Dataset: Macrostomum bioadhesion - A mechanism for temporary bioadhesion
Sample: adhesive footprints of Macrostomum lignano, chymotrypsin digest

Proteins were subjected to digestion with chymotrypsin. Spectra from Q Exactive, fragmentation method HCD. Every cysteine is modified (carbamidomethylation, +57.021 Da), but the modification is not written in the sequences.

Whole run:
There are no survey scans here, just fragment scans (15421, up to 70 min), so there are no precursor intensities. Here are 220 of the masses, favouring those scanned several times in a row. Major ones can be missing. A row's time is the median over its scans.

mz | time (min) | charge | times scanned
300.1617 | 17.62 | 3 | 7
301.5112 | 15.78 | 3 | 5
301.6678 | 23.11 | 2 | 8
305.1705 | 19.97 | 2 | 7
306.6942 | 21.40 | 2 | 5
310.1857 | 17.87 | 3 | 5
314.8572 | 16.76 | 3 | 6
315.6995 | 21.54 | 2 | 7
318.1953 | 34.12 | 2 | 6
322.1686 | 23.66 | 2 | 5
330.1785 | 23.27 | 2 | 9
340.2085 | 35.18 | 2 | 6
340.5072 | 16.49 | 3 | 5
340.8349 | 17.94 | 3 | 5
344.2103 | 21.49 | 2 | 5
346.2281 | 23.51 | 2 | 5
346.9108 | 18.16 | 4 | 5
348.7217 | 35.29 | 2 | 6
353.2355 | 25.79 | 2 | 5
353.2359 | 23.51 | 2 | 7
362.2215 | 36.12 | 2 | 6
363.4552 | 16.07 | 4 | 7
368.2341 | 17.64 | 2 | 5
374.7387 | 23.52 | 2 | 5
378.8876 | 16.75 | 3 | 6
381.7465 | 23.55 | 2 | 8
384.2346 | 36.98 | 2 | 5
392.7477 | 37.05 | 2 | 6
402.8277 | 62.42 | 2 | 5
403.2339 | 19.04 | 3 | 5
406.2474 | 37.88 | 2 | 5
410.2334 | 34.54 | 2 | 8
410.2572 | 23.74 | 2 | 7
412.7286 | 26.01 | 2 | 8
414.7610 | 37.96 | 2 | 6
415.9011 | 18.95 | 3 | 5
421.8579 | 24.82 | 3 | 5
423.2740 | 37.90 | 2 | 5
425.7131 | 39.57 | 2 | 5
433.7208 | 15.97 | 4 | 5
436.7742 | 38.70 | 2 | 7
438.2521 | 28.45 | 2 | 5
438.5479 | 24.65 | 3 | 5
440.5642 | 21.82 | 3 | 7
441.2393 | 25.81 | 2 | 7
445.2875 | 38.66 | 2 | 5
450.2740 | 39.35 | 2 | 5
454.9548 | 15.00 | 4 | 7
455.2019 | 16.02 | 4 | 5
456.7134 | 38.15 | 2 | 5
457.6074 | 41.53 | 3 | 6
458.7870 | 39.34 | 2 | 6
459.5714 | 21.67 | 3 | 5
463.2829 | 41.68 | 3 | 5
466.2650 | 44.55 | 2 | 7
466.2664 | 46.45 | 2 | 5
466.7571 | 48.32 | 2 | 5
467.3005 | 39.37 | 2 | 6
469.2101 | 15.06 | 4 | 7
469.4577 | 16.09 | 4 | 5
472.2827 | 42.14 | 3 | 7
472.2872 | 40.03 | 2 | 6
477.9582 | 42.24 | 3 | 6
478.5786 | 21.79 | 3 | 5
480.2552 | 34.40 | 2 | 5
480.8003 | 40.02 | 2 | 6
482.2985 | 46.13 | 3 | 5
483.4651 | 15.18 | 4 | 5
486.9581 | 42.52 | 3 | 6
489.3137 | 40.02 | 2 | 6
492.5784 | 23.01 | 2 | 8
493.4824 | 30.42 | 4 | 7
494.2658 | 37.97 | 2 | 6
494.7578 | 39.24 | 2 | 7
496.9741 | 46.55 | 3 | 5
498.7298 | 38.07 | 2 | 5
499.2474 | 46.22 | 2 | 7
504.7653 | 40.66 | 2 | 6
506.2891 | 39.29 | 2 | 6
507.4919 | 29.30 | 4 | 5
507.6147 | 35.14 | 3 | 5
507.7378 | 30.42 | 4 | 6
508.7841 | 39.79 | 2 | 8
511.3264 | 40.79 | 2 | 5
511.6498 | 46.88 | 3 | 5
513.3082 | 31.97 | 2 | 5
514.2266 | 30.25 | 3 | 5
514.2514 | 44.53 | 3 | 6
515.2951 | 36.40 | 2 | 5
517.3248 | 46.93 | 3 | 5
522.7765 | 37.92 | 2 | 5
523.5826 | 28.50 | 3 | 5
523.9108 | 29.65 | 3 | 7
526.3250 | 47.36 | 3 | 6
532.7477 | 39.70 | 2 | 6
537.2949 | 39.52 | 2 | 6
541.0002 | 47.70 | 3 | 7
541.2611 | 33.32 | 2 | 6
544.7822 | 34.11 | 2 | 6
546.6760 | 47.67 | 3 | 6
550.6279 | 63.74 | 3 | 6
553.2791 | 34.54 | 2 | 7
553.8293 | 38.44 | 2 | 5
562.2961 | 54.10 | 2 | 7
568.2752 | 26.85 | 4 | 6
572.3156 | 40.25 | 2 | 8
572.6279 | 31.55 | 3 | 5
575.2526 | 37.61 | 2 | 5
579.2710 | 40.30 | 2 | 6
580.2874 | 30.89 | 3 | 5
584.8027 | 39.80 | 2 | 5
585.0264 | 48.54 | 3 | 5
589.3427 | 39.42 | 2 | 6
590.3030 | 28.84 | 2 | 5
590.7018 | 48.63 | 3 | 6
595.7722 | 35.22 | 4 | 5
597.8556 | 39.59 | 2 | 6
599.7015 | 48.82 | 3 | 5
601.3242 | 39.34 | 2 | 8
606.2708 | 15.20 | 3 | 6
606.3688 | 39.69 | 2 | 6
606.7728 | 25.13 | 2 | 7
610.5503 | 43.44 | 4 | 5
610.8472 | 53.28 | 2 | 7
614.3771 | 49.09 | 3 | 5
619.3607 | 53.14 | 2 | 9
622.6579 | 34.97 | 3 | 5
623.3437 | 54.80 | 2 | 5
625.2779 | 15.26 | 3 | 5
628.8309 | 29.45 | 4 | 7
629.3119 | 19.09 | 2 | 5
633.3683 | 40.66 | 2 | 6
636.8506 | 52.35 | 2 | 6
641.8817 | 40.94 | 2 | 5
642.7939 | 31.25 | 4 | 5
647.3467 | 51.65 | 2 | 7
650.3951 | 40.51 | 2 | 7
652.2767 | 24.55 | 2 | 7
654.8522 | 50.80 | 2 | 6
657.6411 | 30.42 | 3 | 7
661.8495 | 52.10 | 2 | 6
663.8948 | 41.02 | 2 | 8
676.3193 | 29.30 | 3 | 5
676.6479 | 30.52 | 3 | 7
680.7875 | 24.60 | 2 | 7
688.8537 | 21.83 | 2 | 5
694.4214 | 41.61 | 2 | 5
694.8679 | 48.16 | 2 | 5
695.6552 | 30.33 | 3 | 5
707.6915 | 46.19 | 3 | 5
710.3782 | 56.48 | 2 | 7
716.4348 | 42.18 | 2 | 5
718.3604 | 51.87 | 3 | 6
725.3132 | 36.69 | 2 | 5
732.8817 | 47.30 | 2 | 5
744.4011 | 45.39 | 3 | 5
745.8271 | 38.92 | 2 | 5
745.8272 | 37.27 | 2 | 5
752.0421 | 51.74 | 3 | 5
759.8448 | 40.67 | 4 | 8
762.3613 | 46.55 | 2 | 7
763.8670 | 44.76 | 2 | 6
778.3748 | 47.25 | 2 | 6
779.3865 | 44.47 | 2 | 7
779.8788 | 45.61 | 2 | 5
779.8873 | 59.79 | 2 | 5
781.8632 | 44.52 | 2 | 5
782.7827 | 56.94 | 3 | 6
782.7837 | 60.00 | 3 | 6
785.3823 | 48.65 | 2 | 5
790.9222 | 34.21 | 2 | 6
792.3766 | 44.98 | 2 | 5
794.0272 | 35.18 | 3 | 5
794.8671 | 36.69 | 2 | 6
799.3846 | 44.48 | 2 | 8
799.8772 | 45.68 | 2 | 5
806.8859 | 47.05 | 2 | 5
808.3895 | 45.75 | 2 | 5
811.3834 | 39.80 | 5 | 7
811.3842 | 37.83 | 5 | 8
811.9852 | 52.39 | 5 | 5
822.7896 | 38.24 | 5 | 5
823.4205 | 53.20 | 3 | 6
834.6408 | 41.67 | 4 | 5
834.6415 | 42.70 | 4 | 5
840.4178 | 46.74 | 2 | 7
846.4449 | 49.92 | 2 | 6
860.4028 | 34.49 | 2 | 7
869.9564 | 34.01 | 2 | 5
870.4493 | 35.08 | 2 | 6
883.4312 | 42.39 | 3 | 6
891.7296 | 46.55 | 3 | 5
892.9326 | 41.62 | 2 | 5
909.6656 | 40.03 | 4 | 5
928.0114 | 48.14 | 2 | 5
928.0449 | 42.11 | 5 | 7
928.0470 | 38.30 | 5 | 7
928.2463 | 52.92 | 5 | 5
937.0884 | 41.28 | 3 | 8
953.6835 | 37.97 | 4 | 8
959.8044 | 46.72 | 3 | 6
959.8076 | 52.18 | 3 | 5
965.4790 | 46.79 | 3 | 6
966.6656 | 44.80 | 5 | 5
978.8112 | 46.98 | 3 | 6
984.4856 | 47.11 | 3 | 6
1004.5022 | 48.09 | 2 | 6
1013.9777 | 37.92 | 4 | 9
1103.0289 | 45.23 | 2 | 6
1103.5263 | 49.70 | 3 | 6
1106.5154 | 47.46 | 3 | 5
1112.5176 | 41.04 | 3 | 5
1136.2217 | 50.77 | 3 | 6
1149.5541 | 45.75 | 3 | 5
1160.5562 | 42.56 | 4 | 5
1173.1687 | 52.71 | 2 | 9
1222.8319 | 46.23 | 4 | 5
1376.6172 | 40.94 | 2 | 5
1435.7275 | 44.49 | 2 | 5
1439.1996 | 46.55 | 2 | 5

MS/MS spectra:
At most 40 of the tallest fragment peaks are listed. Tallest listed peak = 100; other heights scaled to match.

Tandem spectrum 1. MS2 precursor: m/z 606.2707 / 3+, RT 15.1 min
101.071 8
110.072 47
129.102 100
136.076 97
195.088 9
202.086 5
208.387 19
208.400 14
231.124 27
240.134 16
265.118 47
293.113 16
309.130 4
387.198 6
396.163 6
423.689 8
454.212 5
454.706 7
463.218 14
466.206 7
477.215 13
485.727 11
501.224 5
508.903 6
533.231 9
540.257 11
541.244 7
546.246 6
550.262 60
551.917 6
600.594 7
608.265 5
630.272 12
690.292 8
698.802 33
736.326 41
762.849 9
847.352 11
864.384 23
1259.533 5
Peak identities:
- immonium Q, 101.071
- immonium H, 110.072
- immonium Y, 136.076
- internal HG, 195.088
- a2, 265.118
- b2, 293.113
- internal HGN, 309.130
- internal HGNS, 396.163
- y7-H2O++, 423.689
- y12+++, 466.206
- b8++, 477.215
- y8++, 501.224
- y13+++, 508.903
- y4-NH3, 533.231
- b4-H2O, 540.257
- b9++, 541.244
- y4, 550.262
- y14+++, 551.917
- precursor-NH3+++, 600.594
- y11++, 630.272
- y12-NH3++, 690.292
- y12++, 698.802
- y6, 736.326
- y13++, 762.849
- y7-NH3, 847.352
- y7, 864.384
- y11, 1259.533
Top candidate: YEKHGNSHQGEPRDY
Estimated confidence: 99%

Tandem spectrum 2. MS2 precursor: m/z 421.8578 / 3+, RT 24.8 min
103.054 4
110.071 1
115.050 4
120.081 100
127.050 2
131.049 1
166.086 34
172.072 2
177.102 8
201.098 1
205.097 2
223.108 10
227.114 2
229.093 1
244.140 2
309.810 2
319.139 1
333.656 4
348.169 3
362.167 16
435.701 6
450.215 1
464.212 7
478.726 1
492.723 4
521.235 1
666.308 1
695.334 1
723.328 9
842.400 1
Peak identities:
- immonium H, 110.071
- internal GG, 115.050
- immonium F, 120.081
- y1, 166.086
- internal GGG, 172.072
- y2-H2O, 205.097
- y2, 223.108
- b2-NH3, 227.114
- internal GGGG, 229.093
- b2, 244.140
- y4-H2O, 319.139
- b8++, 333.656
- b9++, 362.167
- b10++, 435.701
- b11++, 464.212
- b12++, 492.723
- b13++, 521.235
- b8, 666.308
- a9, 695.334
- b9, 723.328
Top candidate: SRHGGGGGGFGGGGF
Estimated confidence: 99%

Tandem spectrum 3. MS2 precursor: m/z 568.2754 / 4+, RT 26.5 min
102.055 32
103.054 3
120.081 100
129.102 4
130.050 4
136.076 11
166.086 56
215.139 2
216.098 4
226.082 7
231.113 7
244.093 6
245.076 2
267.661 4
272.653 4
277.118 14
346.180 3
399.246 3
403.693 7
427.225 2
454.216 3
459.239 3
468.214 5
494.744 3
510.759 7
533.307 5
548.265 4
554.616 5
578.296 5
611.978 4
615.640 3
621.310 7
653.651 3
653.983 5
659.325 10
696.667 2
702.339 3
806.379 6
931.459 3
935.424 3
Peak identities:
- immonium E, 102.055
- immonium F, 120.081
- immonium Y, 136.076
- y1, 166.086
- internal TN, 216.098
- internal EN-H2O, 226.082
- internal EN, 244.093
- internal ED, 245.076
- b4-H2O++, 272.653
- y2-H2O, 277.118
- b5++, 346.180
- b3, 399.246
- b6++, 403.693
- b7++, 468.214
- b13+++, 554.616
- b14+++, 578.296
- b15+++, 621.310
- b16+++, 659.325
- b17+++, 702.339
- b6, 806.379
- b15++, 931.459
- b7, 935.424
Top candidate: RNKYEDEINKRTNAENEF
Estimated confidence: 99%

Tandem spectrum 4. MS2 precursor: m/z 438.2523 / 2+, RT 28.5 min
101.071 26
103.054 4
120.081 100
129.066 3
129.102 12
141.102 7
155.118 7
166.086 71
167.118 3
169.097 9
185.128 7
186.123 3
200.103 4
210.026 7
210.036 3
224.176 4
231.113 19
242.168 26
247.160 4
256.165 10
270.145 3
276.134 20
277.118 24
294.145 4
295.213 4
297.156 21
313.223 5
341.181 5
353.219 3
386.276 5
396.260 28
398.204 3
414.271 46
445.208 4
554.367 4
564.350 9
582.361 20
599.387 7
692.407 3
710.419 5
Peak identities:
- immonium Q, 101.071
- immonium F, 120.081
- internal PA-CO, 141.102
- y1, 166.086
- internal PA, 169.097
- internal LA, 185.128
- internal AQ, 200.103
- b2-H2O, 224.176
- b5-H2O++, 247.160
- b5++, 256.165
- internal ATP, 270.145
- y2-H2O, 276.134
- y2-NH3, 277.118
- y2, 294.145
- b3-H2O, 295.213
- internal PAQ, 297.156
- b3, 313.223
- internal ATPA, 341.181
- a4, 386.276
- b4-H2O, 396.260
- internal TPAQ, 398.204
- b4, 414.271
- y4-NH3, 445.208
- a6, 554.367
- b6-H2O, 564.350
- b6, 582.361
- b7-H2O, 692.407
- b7, 710.419
Top candidate: KLATPAQF
Estimated confidence: 99%

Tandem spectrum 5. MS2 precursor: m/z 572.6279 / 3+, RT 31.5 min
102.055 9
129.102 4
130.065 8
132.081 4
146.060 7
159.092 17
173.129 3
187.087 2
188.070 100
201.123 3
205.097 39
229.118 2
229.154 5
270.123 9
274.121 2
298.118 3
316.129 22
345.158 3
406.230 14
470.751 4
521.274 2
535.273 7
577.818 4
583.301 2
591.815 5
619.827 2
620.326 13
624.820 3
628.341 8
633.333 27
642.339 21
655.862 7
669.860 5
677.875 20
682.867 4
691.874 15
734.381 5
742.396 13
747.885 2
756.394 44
Peak identities:
- immonium E, 102.055
- immonium W, 159.092
- internal TV-CO, 173.129
- y1-H2O, 187.087
- internal TV, 201.123
- y1, 205.097
- internal VE, 229.118
- y2-H2O, 316.129
- b7++, 406.230
- b8++, 470.751
- b9++, 535.273
- b10-NH3++, 583.301
- b10++, 591.815
- b11-H2O++, 633.333
- b11++, 642.339
- b12-H2O++, 682.867
- b12++, 691.874
- b13-NH3++, 747.885
- b13++, 756.394
Top candidate: TGKRRPDEELTVEW
Estimated confidence: 99%

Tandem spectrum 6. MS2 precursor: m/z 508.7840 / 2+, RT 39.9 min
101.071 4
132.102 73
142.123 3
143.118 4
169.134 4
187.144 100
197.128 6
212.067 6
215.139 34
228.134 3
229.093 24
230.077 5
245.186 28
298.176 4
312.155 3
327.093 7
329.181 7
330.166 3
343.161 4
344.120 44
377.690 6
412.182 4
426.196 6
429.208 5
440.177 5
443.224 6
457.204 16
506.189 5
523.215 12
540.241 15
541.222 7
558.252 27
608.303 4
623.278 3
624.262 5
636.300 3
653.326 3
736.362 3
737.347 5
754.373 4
Peak identities:
- y1, 132.102
- a2, 187.144
- b2-H2O, 197.128
- b2, 215.139
- internal IN, 228.134
- internal NN, 229.093
- internal ND, 230.077
- y2, 245.186
- b3-NH3, 312.155
- b3, 329.181
- internal DIT, 330.166
- internal NDI, 343.161
- internal NND, 344.120
- b4-NH3, 426.196
- b4, 443.224
- internal INND, 457.204
- b5-H2O, 540.241
- b5-NH3, 541.222
- b5, 558.252
- b6-H2O, 653.326
- b7-H2O, 754.373
Top candidate: TINNDITLL
Estimated confidence: 99%

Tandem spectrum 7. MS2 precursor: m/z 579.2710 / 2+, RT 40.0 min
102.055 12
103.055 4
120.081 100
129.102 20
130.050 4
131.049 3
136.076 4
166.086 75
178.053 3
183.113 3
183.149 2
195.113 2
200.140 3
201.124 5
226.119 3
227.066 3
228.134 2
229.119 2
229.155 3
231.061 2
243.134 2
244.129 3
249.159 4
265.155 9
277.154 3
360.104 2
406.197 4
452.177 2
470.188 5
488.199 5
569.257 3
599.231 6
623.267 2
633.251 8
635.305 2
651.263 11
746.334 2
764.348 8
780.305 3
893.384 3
Peak identities:
- a1, 102.055
- immonium F, 120.081
- b1, 130.050
- immonium Y, 136.076
- y1, 166.086
- internal EV-CO, 201.124
- b2-H2O, 227.066
- internal EV, 229.119
- internal DD, 231.061
- internal IE, 243.134
- internal DK, 244.129
- internal YI-CO, 249.159
- y2, 265.155
- internal YI, 277.154
- b3, 360.104
- internal YIE, 406.197
- b4-H2O, 470.188
- b4, 488.199
- a5, 623.267
- b5-H2O, 633.251
- b5, 651.263
- b6-H2O, 746.334
- b6, 764.348
- b7, 893.384
Top candidate: (+42.01)-SDDKYIEVF
Estimated confidence: 99%

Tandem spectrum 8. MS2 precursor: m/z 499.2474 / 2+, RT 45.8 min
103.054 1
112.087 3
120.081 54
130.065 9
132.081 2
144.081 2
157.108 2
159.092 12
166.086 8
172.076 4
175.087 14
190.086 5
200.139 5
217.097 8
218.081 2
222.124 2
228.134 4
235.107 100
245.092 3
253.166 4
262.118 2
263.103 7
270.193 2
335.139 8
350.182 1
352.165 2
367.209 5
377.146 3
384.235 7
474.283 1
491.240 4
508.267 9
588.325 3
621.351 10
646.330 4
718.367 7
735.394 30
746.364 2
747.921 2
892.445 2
Peak identities:
- immonium R-NH3, 112.087
- immonium F, 120.081
- immonium W, 159.092
- y1, 166.086
- internal NL-CO, 200.139
- internal NL, 228.134
- a2, 235.107
- b2-H2O, 245.092
- internal FN, 262.118
- b2, 263.103
- internal LR, 270.193
- y2, 352.165
- b3, 377.146
- internal NLR, 384.235
- y3-NH3, 491.240
- y3, 508.267
- y4, 621.351
- b5, 646.330
- y5-NH3, 718.367
- y5, 735.394
Top candidate: DFNLRWF
Estimated confidence: 99%

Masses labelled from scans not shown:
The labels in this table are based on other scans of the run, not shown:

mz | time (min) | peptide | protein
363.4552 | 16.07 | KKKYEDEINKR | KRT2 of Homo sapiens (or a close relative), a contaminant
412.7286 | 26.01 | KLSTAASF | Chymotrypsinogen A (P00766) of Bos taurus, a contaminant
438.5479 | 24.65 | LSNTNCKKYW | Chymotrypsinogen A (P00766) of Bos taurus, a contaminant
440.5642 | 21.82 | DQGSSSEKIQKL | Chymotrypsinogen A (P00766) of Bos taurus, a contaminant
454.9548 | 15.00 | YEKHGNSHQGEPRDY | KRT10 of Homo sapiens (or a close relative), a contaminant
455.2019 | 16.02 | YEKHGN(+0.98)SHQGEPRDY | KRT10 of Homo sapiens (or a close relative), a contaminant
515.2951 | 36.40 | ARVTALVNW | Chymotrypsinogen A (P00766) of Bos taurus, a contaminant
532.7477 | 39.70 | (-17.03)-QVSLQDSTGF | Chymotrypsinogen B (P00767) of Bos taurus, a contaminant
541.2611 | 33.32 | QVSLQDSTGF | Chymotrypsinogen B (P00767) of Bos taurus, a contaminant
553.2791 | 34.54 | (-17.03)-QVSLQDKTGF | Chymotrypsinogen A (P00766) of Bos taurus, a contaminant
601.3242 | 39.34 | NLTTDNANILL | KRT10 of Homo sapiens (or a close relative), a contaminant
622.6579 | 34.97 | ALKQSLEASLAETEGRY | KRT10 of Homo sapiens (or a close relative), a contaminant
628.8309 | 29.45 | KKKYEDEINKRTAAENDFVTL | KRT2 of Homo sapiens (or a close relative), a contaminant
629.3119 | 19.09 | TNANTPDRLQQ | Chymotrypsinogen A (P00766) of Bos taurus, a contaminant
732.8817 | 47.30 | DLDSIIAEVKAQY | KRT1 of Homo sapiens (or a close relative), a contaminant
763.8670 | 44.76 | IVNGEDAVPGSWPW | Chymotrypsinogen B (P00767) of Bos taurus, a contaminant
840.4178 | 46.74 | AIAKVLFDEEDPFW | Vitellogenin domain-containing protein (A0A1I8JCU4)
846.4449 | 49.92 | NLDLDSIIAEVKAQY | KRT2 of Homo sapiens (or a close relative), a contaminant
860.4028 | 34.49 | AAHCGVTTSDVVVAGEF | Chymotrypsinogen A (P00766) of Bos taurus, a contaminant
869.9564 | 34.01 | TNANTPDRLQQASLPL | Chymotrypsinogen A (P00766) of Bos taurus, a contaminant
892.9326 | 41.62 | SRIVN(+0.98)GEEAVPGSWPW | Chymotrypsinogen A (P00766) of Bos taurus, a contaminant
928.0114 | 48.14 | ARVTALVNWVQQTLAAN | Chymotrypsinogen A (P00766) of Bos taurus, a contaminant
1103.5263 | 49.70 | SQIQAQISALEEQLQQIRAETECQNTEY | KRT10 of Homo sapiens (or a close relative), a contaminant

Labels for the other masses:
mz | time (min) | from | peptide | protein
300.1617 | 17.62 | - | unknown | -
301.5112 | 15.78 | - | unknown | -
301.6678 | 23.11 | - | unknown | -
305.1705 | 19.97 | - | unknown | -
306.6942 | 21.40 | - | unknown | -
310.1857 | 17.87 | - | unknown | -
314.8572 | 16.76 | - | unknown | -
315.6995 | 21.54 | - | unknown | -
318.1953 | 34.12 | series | probably a PEG-type polymer or detergent, one of a series 44.026 Da apart in neutral mass | -
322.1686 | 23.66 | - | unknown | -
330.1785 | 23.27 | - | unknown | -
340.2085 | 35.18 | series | probably a PEG-type polymer or detergent, one of a series 44.026 Da apart in neutral mass | -
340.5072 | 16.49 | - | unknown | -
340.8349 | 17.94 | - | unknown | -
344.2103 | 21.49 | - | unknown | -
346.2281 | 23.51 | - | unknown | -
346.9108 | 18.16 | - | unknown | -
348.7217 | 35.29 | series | probably a PEG-type polymer or detergent, one of a series 44.026 Da apart in neutral mass | -
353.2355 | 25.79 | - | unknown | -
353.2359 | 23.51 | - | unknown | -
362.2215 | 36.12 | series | probably a PEG-type polymer or detergent, one of a series 44.026 Da apart in neutral mass | -
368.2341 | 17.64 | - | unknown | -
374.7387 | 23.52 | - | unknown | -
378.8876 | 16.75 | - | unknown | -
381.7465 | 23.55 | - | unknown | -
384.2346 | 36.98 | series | probably a PEG-type polymer or detergent, one of a series 44.026 Da apart in neutral mass | -
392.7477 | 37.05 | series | probably a PEG-type polymer or detergent, one of a series 44.026 Da apart in neutral mass | -
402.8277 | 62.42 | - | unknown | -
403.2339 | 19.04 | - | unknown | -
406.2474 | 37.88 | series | probably a PEG-type polymer or detergent, one of a series 44.026 Da apart in neutral mass | -
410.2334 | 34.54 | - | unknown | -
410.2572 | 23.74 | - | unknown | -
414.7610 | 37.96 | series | probably a PEG-type polymer or detergent, one of a series 44.026 Da apart in neutral mass | -
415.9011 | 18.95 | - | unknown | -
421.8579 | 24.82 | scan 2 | SRHGGGGGGFGGGGF | KRT2 of Homo sapiens (or a close relative), a contaminant
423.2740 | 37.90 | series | probably a PEG-type polymer or detergent, one of a series 44.026 Da apart in neutral mass | -
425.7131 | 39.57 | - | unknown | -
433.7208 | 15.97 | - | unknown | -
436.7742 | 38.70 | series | probably a PEG-type polymer or detergent, one of a series 44.026 Da apart in neutral mass | -
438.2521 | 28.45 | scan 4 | KLATPAQF | Chymotrypsinogen B (P00767) of Bos taurus, a contaminant
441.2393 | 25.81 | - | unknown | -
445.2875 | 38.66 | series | probably a PEG-type polymer or detergent, one of a series 44.026 Da apart in neutral mass | -
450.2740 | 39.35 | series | probably a PEG-type polymer or detergent, one of a series 44.026 Da apart in neutral mass | -
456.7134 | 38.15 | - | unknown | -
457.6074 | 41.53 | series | probably a PEG-type polymer or detergent, one of a series 44.026 Da apart in neutral mass | -
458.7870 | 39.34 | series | probably a PEG-type polymer or detergent, one of a series 44.026 Da apart in neutral mass | -
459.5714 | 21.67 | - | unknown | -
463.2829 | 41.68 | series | probably a PEG-type polymer or detergent, one of a series 44.026 Da apart in neutral mass | -
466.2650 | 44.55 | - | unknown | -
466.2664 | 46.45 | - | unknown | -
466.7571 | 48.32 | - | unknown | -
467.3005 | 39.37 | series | probably a PEG-type polymer or detergent, one of a series 44.026 Da apart in neutral mass | -
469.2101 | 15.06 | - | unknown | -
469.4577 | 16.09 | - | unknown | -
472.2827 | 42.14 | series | probably a PEG-type polymer or detergent, one of a series 44.026 Da apart in neutral mass | -
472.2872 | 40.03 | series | probably a PEG-type polymer or detergent, one of a series 44.026 Da apart in neutral mass | -
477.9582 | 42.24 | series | probably a PEG-type polymer or detergent, one of a series 44.026 Da apart in neutral mass | -
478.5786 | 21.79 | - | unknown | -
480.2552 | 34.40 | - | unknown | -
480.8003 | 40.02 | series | probably a PEG-type polymer or detergent, one of a series 44.026 Da apart in neutral mass | -
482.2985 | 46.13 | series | probably a PEG-type polymer or detergent, one of a series 44.026 Da apart in neutral mass | -
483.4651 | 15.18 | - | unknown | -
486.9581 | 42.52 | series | probably a PEG-type polymer or detergent, one of a series 44.026 Da apart in neutral mass | -
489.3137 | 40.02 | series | probably a PEG-type polymer or detergent, one of a series 44.026 Da apart in neutral mass | -
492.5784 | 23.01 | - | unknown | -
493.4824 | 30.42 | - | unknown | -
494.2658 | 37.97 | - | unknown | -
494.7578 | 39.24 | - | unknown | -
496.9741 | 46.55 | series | probably a PEG-type polymer or detergent, one of a series 44.026 Da apart in neutral mass | -
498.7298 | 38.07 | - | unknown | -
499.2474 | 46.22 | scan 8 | DFNLRWF | Vitellogenin domain-containing protein (A0A1I8JCU4)
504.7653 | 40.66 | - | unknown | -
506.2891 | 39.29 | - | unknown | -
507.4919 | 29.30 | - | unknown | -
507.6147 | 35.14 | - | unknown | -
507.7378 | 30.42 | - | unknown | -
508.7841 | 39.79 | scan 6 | TINNDITLL | Chymotrypsinogen A (P00766) of Bos taurus, a contaminant
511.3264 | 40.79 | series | probably a PEG-type polymer or detergent, one of a series 44.026 Da apart in neutral mass | -
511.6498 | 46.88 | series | probably a PEG-type polymer or detergent, one of a series 44.026 Da apart in neutral mass | -
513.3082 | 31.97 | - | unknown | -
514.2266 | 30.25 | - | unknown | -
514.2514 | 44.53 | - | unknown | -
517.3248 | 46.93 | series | probably a PEG-type polymer or detergent, one of a series 44.026 Da apart in neutral mass | -
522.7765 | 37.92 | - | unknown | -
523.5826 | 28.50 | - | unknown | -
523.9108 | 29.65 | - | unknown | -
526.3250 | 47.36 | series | probably a PEG-type polymer or detergent, one of a series 44.026 Da apart in neutral mass | -
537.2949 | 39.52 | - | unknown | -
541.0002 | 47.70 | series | probably a PEG-type polymer or detergent, one of a series 44.026 Da apart in neutral mass | -
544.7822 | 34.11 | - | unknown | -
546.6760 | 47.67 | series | probably a PEG-type polymer or detergent, one of a series 44.026 Da apart in neutral mass | -
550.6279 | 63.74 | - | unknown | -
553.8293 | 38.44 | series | probably a PEG-type polymer or detergent, one of a series 44.026 Da apart in neutral mass | -
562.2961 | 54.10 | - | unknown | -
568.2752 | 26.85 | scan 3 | RNKYEDEINKRTNAENEF | KRT1 of Homo sapiens (or a close relative), a contaminant
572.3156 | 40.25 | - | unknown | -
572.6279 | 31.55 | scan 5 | TGKRRPDEELTVEW | Ig-like domain-containing protein (A0A1I8I158)
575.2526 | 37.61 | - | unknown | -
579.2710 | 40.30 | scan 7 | (+42.01)-SDDKYIEVF | Calmodulin (A0A1I8HMP7)
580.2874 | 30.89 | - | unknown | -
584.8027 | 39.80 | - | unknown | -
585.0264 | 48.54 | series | probably a PEG-type polymer or detergent, one of a series 44.026 Da apart in neutral mass | -
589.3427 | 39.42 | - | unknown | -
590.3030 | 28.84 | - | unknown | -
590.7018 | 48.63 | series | probably a PEG-type polymer or detergent, one of a series 44.026 Da apart in neutral mass | -
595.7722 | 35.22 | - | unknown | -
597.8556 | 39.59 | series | probably a PEG-type polymer or detergent, one of a series 44.026 Da apart in neutral mass | -
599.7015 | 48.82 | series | probably a PEG-type polymer or detergent, one of a series 44.026 Da apart in neutral mass | -
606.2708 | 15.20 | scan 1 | YEKHGNSHQGEPRDY | KRT10 of Homo sapiens (or a close relative), a contaminant
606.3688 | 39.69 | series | probably a PEG-type polymer or detergent, one of a series 44.026 Da apart in neutral mass | -
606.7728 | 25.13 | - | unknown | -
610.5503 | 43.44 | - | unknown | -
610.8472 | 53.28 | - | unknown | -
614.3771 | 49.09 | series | probably a PEG-type polymer or detergent, one of a series 44.026 Da apart in neutral mass | -
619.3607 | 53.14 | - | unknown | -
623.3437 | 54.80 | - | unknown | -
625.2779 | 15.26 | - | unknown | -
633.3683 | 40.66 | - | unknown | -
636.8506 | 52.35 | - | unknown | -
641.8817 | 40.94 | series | probably a PEG-type polymer or detergent, one of a series 44.026 Da apart in neutral mass | -
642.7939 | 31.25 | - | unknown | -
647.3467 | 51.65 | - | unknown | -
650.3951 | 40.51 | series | probably a PEG-type polymer or detergent, one of a series 44.026 Da apart in neutral mass | -
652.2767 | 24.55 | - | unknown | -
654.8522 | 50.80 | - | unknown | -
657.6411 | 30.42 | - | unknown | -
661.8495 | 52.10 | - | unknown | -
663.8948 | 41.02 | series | probably a PEG-type polymer or detergent, one of a series 44.026 Da apart in neutral mass | -
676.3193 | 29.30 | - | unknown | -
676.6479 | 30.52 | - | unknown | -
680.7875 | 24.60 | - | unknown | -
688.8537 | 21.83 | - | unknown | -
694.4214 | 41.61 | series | probably a PEG-type polymer or detergent, one of a series 44.026 Da apart in neutral mass | -
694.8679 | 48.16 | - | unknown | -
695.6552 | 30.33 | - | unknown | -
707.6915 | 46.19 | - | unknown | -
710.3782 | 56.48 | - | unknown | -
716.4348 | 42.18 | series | probably a PEG-type polymer or detergent, one of a series 44.026 Da apart in neutral mass | -
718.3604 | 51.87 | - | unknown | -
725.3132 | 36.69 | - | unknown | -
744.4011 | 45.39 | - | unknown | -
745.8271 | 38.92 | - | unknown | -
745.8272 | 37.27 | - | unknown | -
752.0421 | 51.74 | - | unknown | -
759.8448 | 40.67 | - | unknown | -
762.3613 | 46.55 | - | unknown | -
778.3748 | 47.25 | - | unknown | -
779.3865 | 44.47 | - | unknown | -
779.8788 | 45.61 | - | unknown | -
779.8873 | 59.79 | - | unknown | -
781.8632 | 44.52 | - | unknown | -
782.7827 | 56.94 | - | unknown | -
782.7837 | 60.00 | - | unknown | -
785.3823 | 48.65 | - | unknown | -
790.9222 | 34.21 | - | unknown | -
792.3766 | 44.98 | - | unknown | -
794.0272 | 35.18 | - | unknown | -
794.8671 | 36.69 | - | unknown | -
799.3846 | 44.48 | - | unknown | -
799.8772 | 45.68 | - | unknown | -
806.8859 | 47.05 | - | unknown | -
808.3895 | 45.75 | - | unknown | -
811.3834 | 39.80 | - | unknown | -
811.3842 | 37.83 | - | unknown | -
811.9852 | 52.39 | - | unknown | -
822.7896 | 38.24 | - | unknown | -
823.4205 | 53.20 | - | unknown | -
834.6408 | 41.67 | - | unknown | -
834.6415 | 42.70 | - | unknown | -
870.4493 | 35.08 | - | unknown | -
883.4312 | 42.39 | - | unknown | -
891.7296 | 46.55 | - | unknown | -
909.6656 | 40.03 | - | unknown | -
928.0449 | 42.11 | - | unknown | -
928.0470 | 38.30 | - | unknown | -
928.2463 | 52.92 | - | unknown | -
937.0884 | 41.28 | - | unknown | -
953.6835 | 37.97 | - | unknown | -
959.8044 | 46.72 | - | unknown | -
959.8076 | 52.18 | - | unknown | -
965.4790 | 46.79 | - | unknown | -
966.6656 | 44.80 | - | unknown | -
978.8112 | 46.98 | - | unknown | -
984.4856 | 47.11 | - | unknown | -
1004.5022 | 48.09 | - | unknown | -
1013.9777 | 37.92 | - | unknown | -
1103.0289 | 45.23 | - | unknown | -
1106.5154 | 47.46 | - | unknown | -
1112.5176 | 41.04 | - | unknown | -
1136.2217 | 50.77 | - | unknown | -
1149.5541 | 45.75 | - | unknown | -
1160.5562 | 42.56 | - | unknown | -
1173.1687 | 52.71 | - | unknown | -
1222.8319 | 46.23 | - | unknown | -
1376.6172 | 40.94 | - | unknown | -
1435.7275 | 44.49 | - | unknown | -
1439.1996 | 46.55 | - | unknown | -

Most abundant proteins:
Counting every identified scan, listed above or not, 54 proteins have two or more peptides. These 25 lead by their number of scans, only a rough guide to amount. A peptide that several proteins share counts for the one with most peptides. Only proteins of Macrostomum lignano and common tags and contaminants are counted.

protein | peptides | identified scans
Vitellogenin domain-containing protein (A0A1I8JCU4) | 160 | 372
Chymotrypsinogen A (P00766, Bos taurus), a common contaminant | 53 | 337
Keratin, type I cytoskeletal 10 (KRT10, P13645, Homo sapiens), a common contaminant | 61 | 182
VWFD domain-containing protein (A0A1I8GGF5) | 104 | 151
VWFD domain-containing protein (BOX15_Mlig008746g5, A0A267G4B8) | 84 | 131
Keratin, type II cytoskeletal 1 (KRT1, P04264, Homo sapiens), a common contaminant | 53 | 121
Keratin, type II cytoskeletal 2 epidermal (KRT2, P35908, Homo sapiens), a common contaminant | 47 | 120
WSC domain-containing protein (BOX15_Mlig032065g1, A0A267G580) | 40 | 69
Ig-like domain-containing protein (A0A1I8I158) | 39 | 68
Keratin, type I cytoskeletal 9 (KRT9, P35527, Homo sapiens), a common contaminant | 24 | 49
Chymotrypsinogen B (P00767, Bos taurus), a common contaminant | 15 | 43
SHSP domain-containing protein (BOX15_Mlig011207g2, A0A267EKQ7) | 17 | 27
SCO-spondin (BOX15_Mlig000138g1, A0A267FNX5) | 17 | 22
VWFA domain-containing protein (A0A1I8G8D6) | 15 | 18
Keratin, type I cytoskeletal 14 (KRT14, P02533, Homo sapiens), a common contaminant | 12 | 18
Elongation factor 1-alpha (A0A1I8GGZ6) | 11 | 17
Calmodulin (A0A1I8HMP7) | 10 | 17
Keratin, type II cytoskeletal 5 (KRT5, P13647, Homo sapiens), a common contaminant | 11 | 11
GON domain-containing protein (A0A1I8G1P9) | 10 | 11
VWFA domain-containing protein (BOX15_Mlig022224g1, A0A267GJ37) | 10 | 11
Uncharacterized protein (BOX15_Mlig012514g1, A0A267FQT9) | 6 | 10
Tubulin beta chain (A0A1I8FZR8) | 7 | 8
Heat shock protein 90 (hsp90, A0A0M4HFL9) | 6 | 8
Actin (BOX15_Mlig032221g1, A0A267GD08) | 6 | 7
Tubulin alpha chain (BOX15_Mlig020414g1, A0A267EEU7) | 5 | 7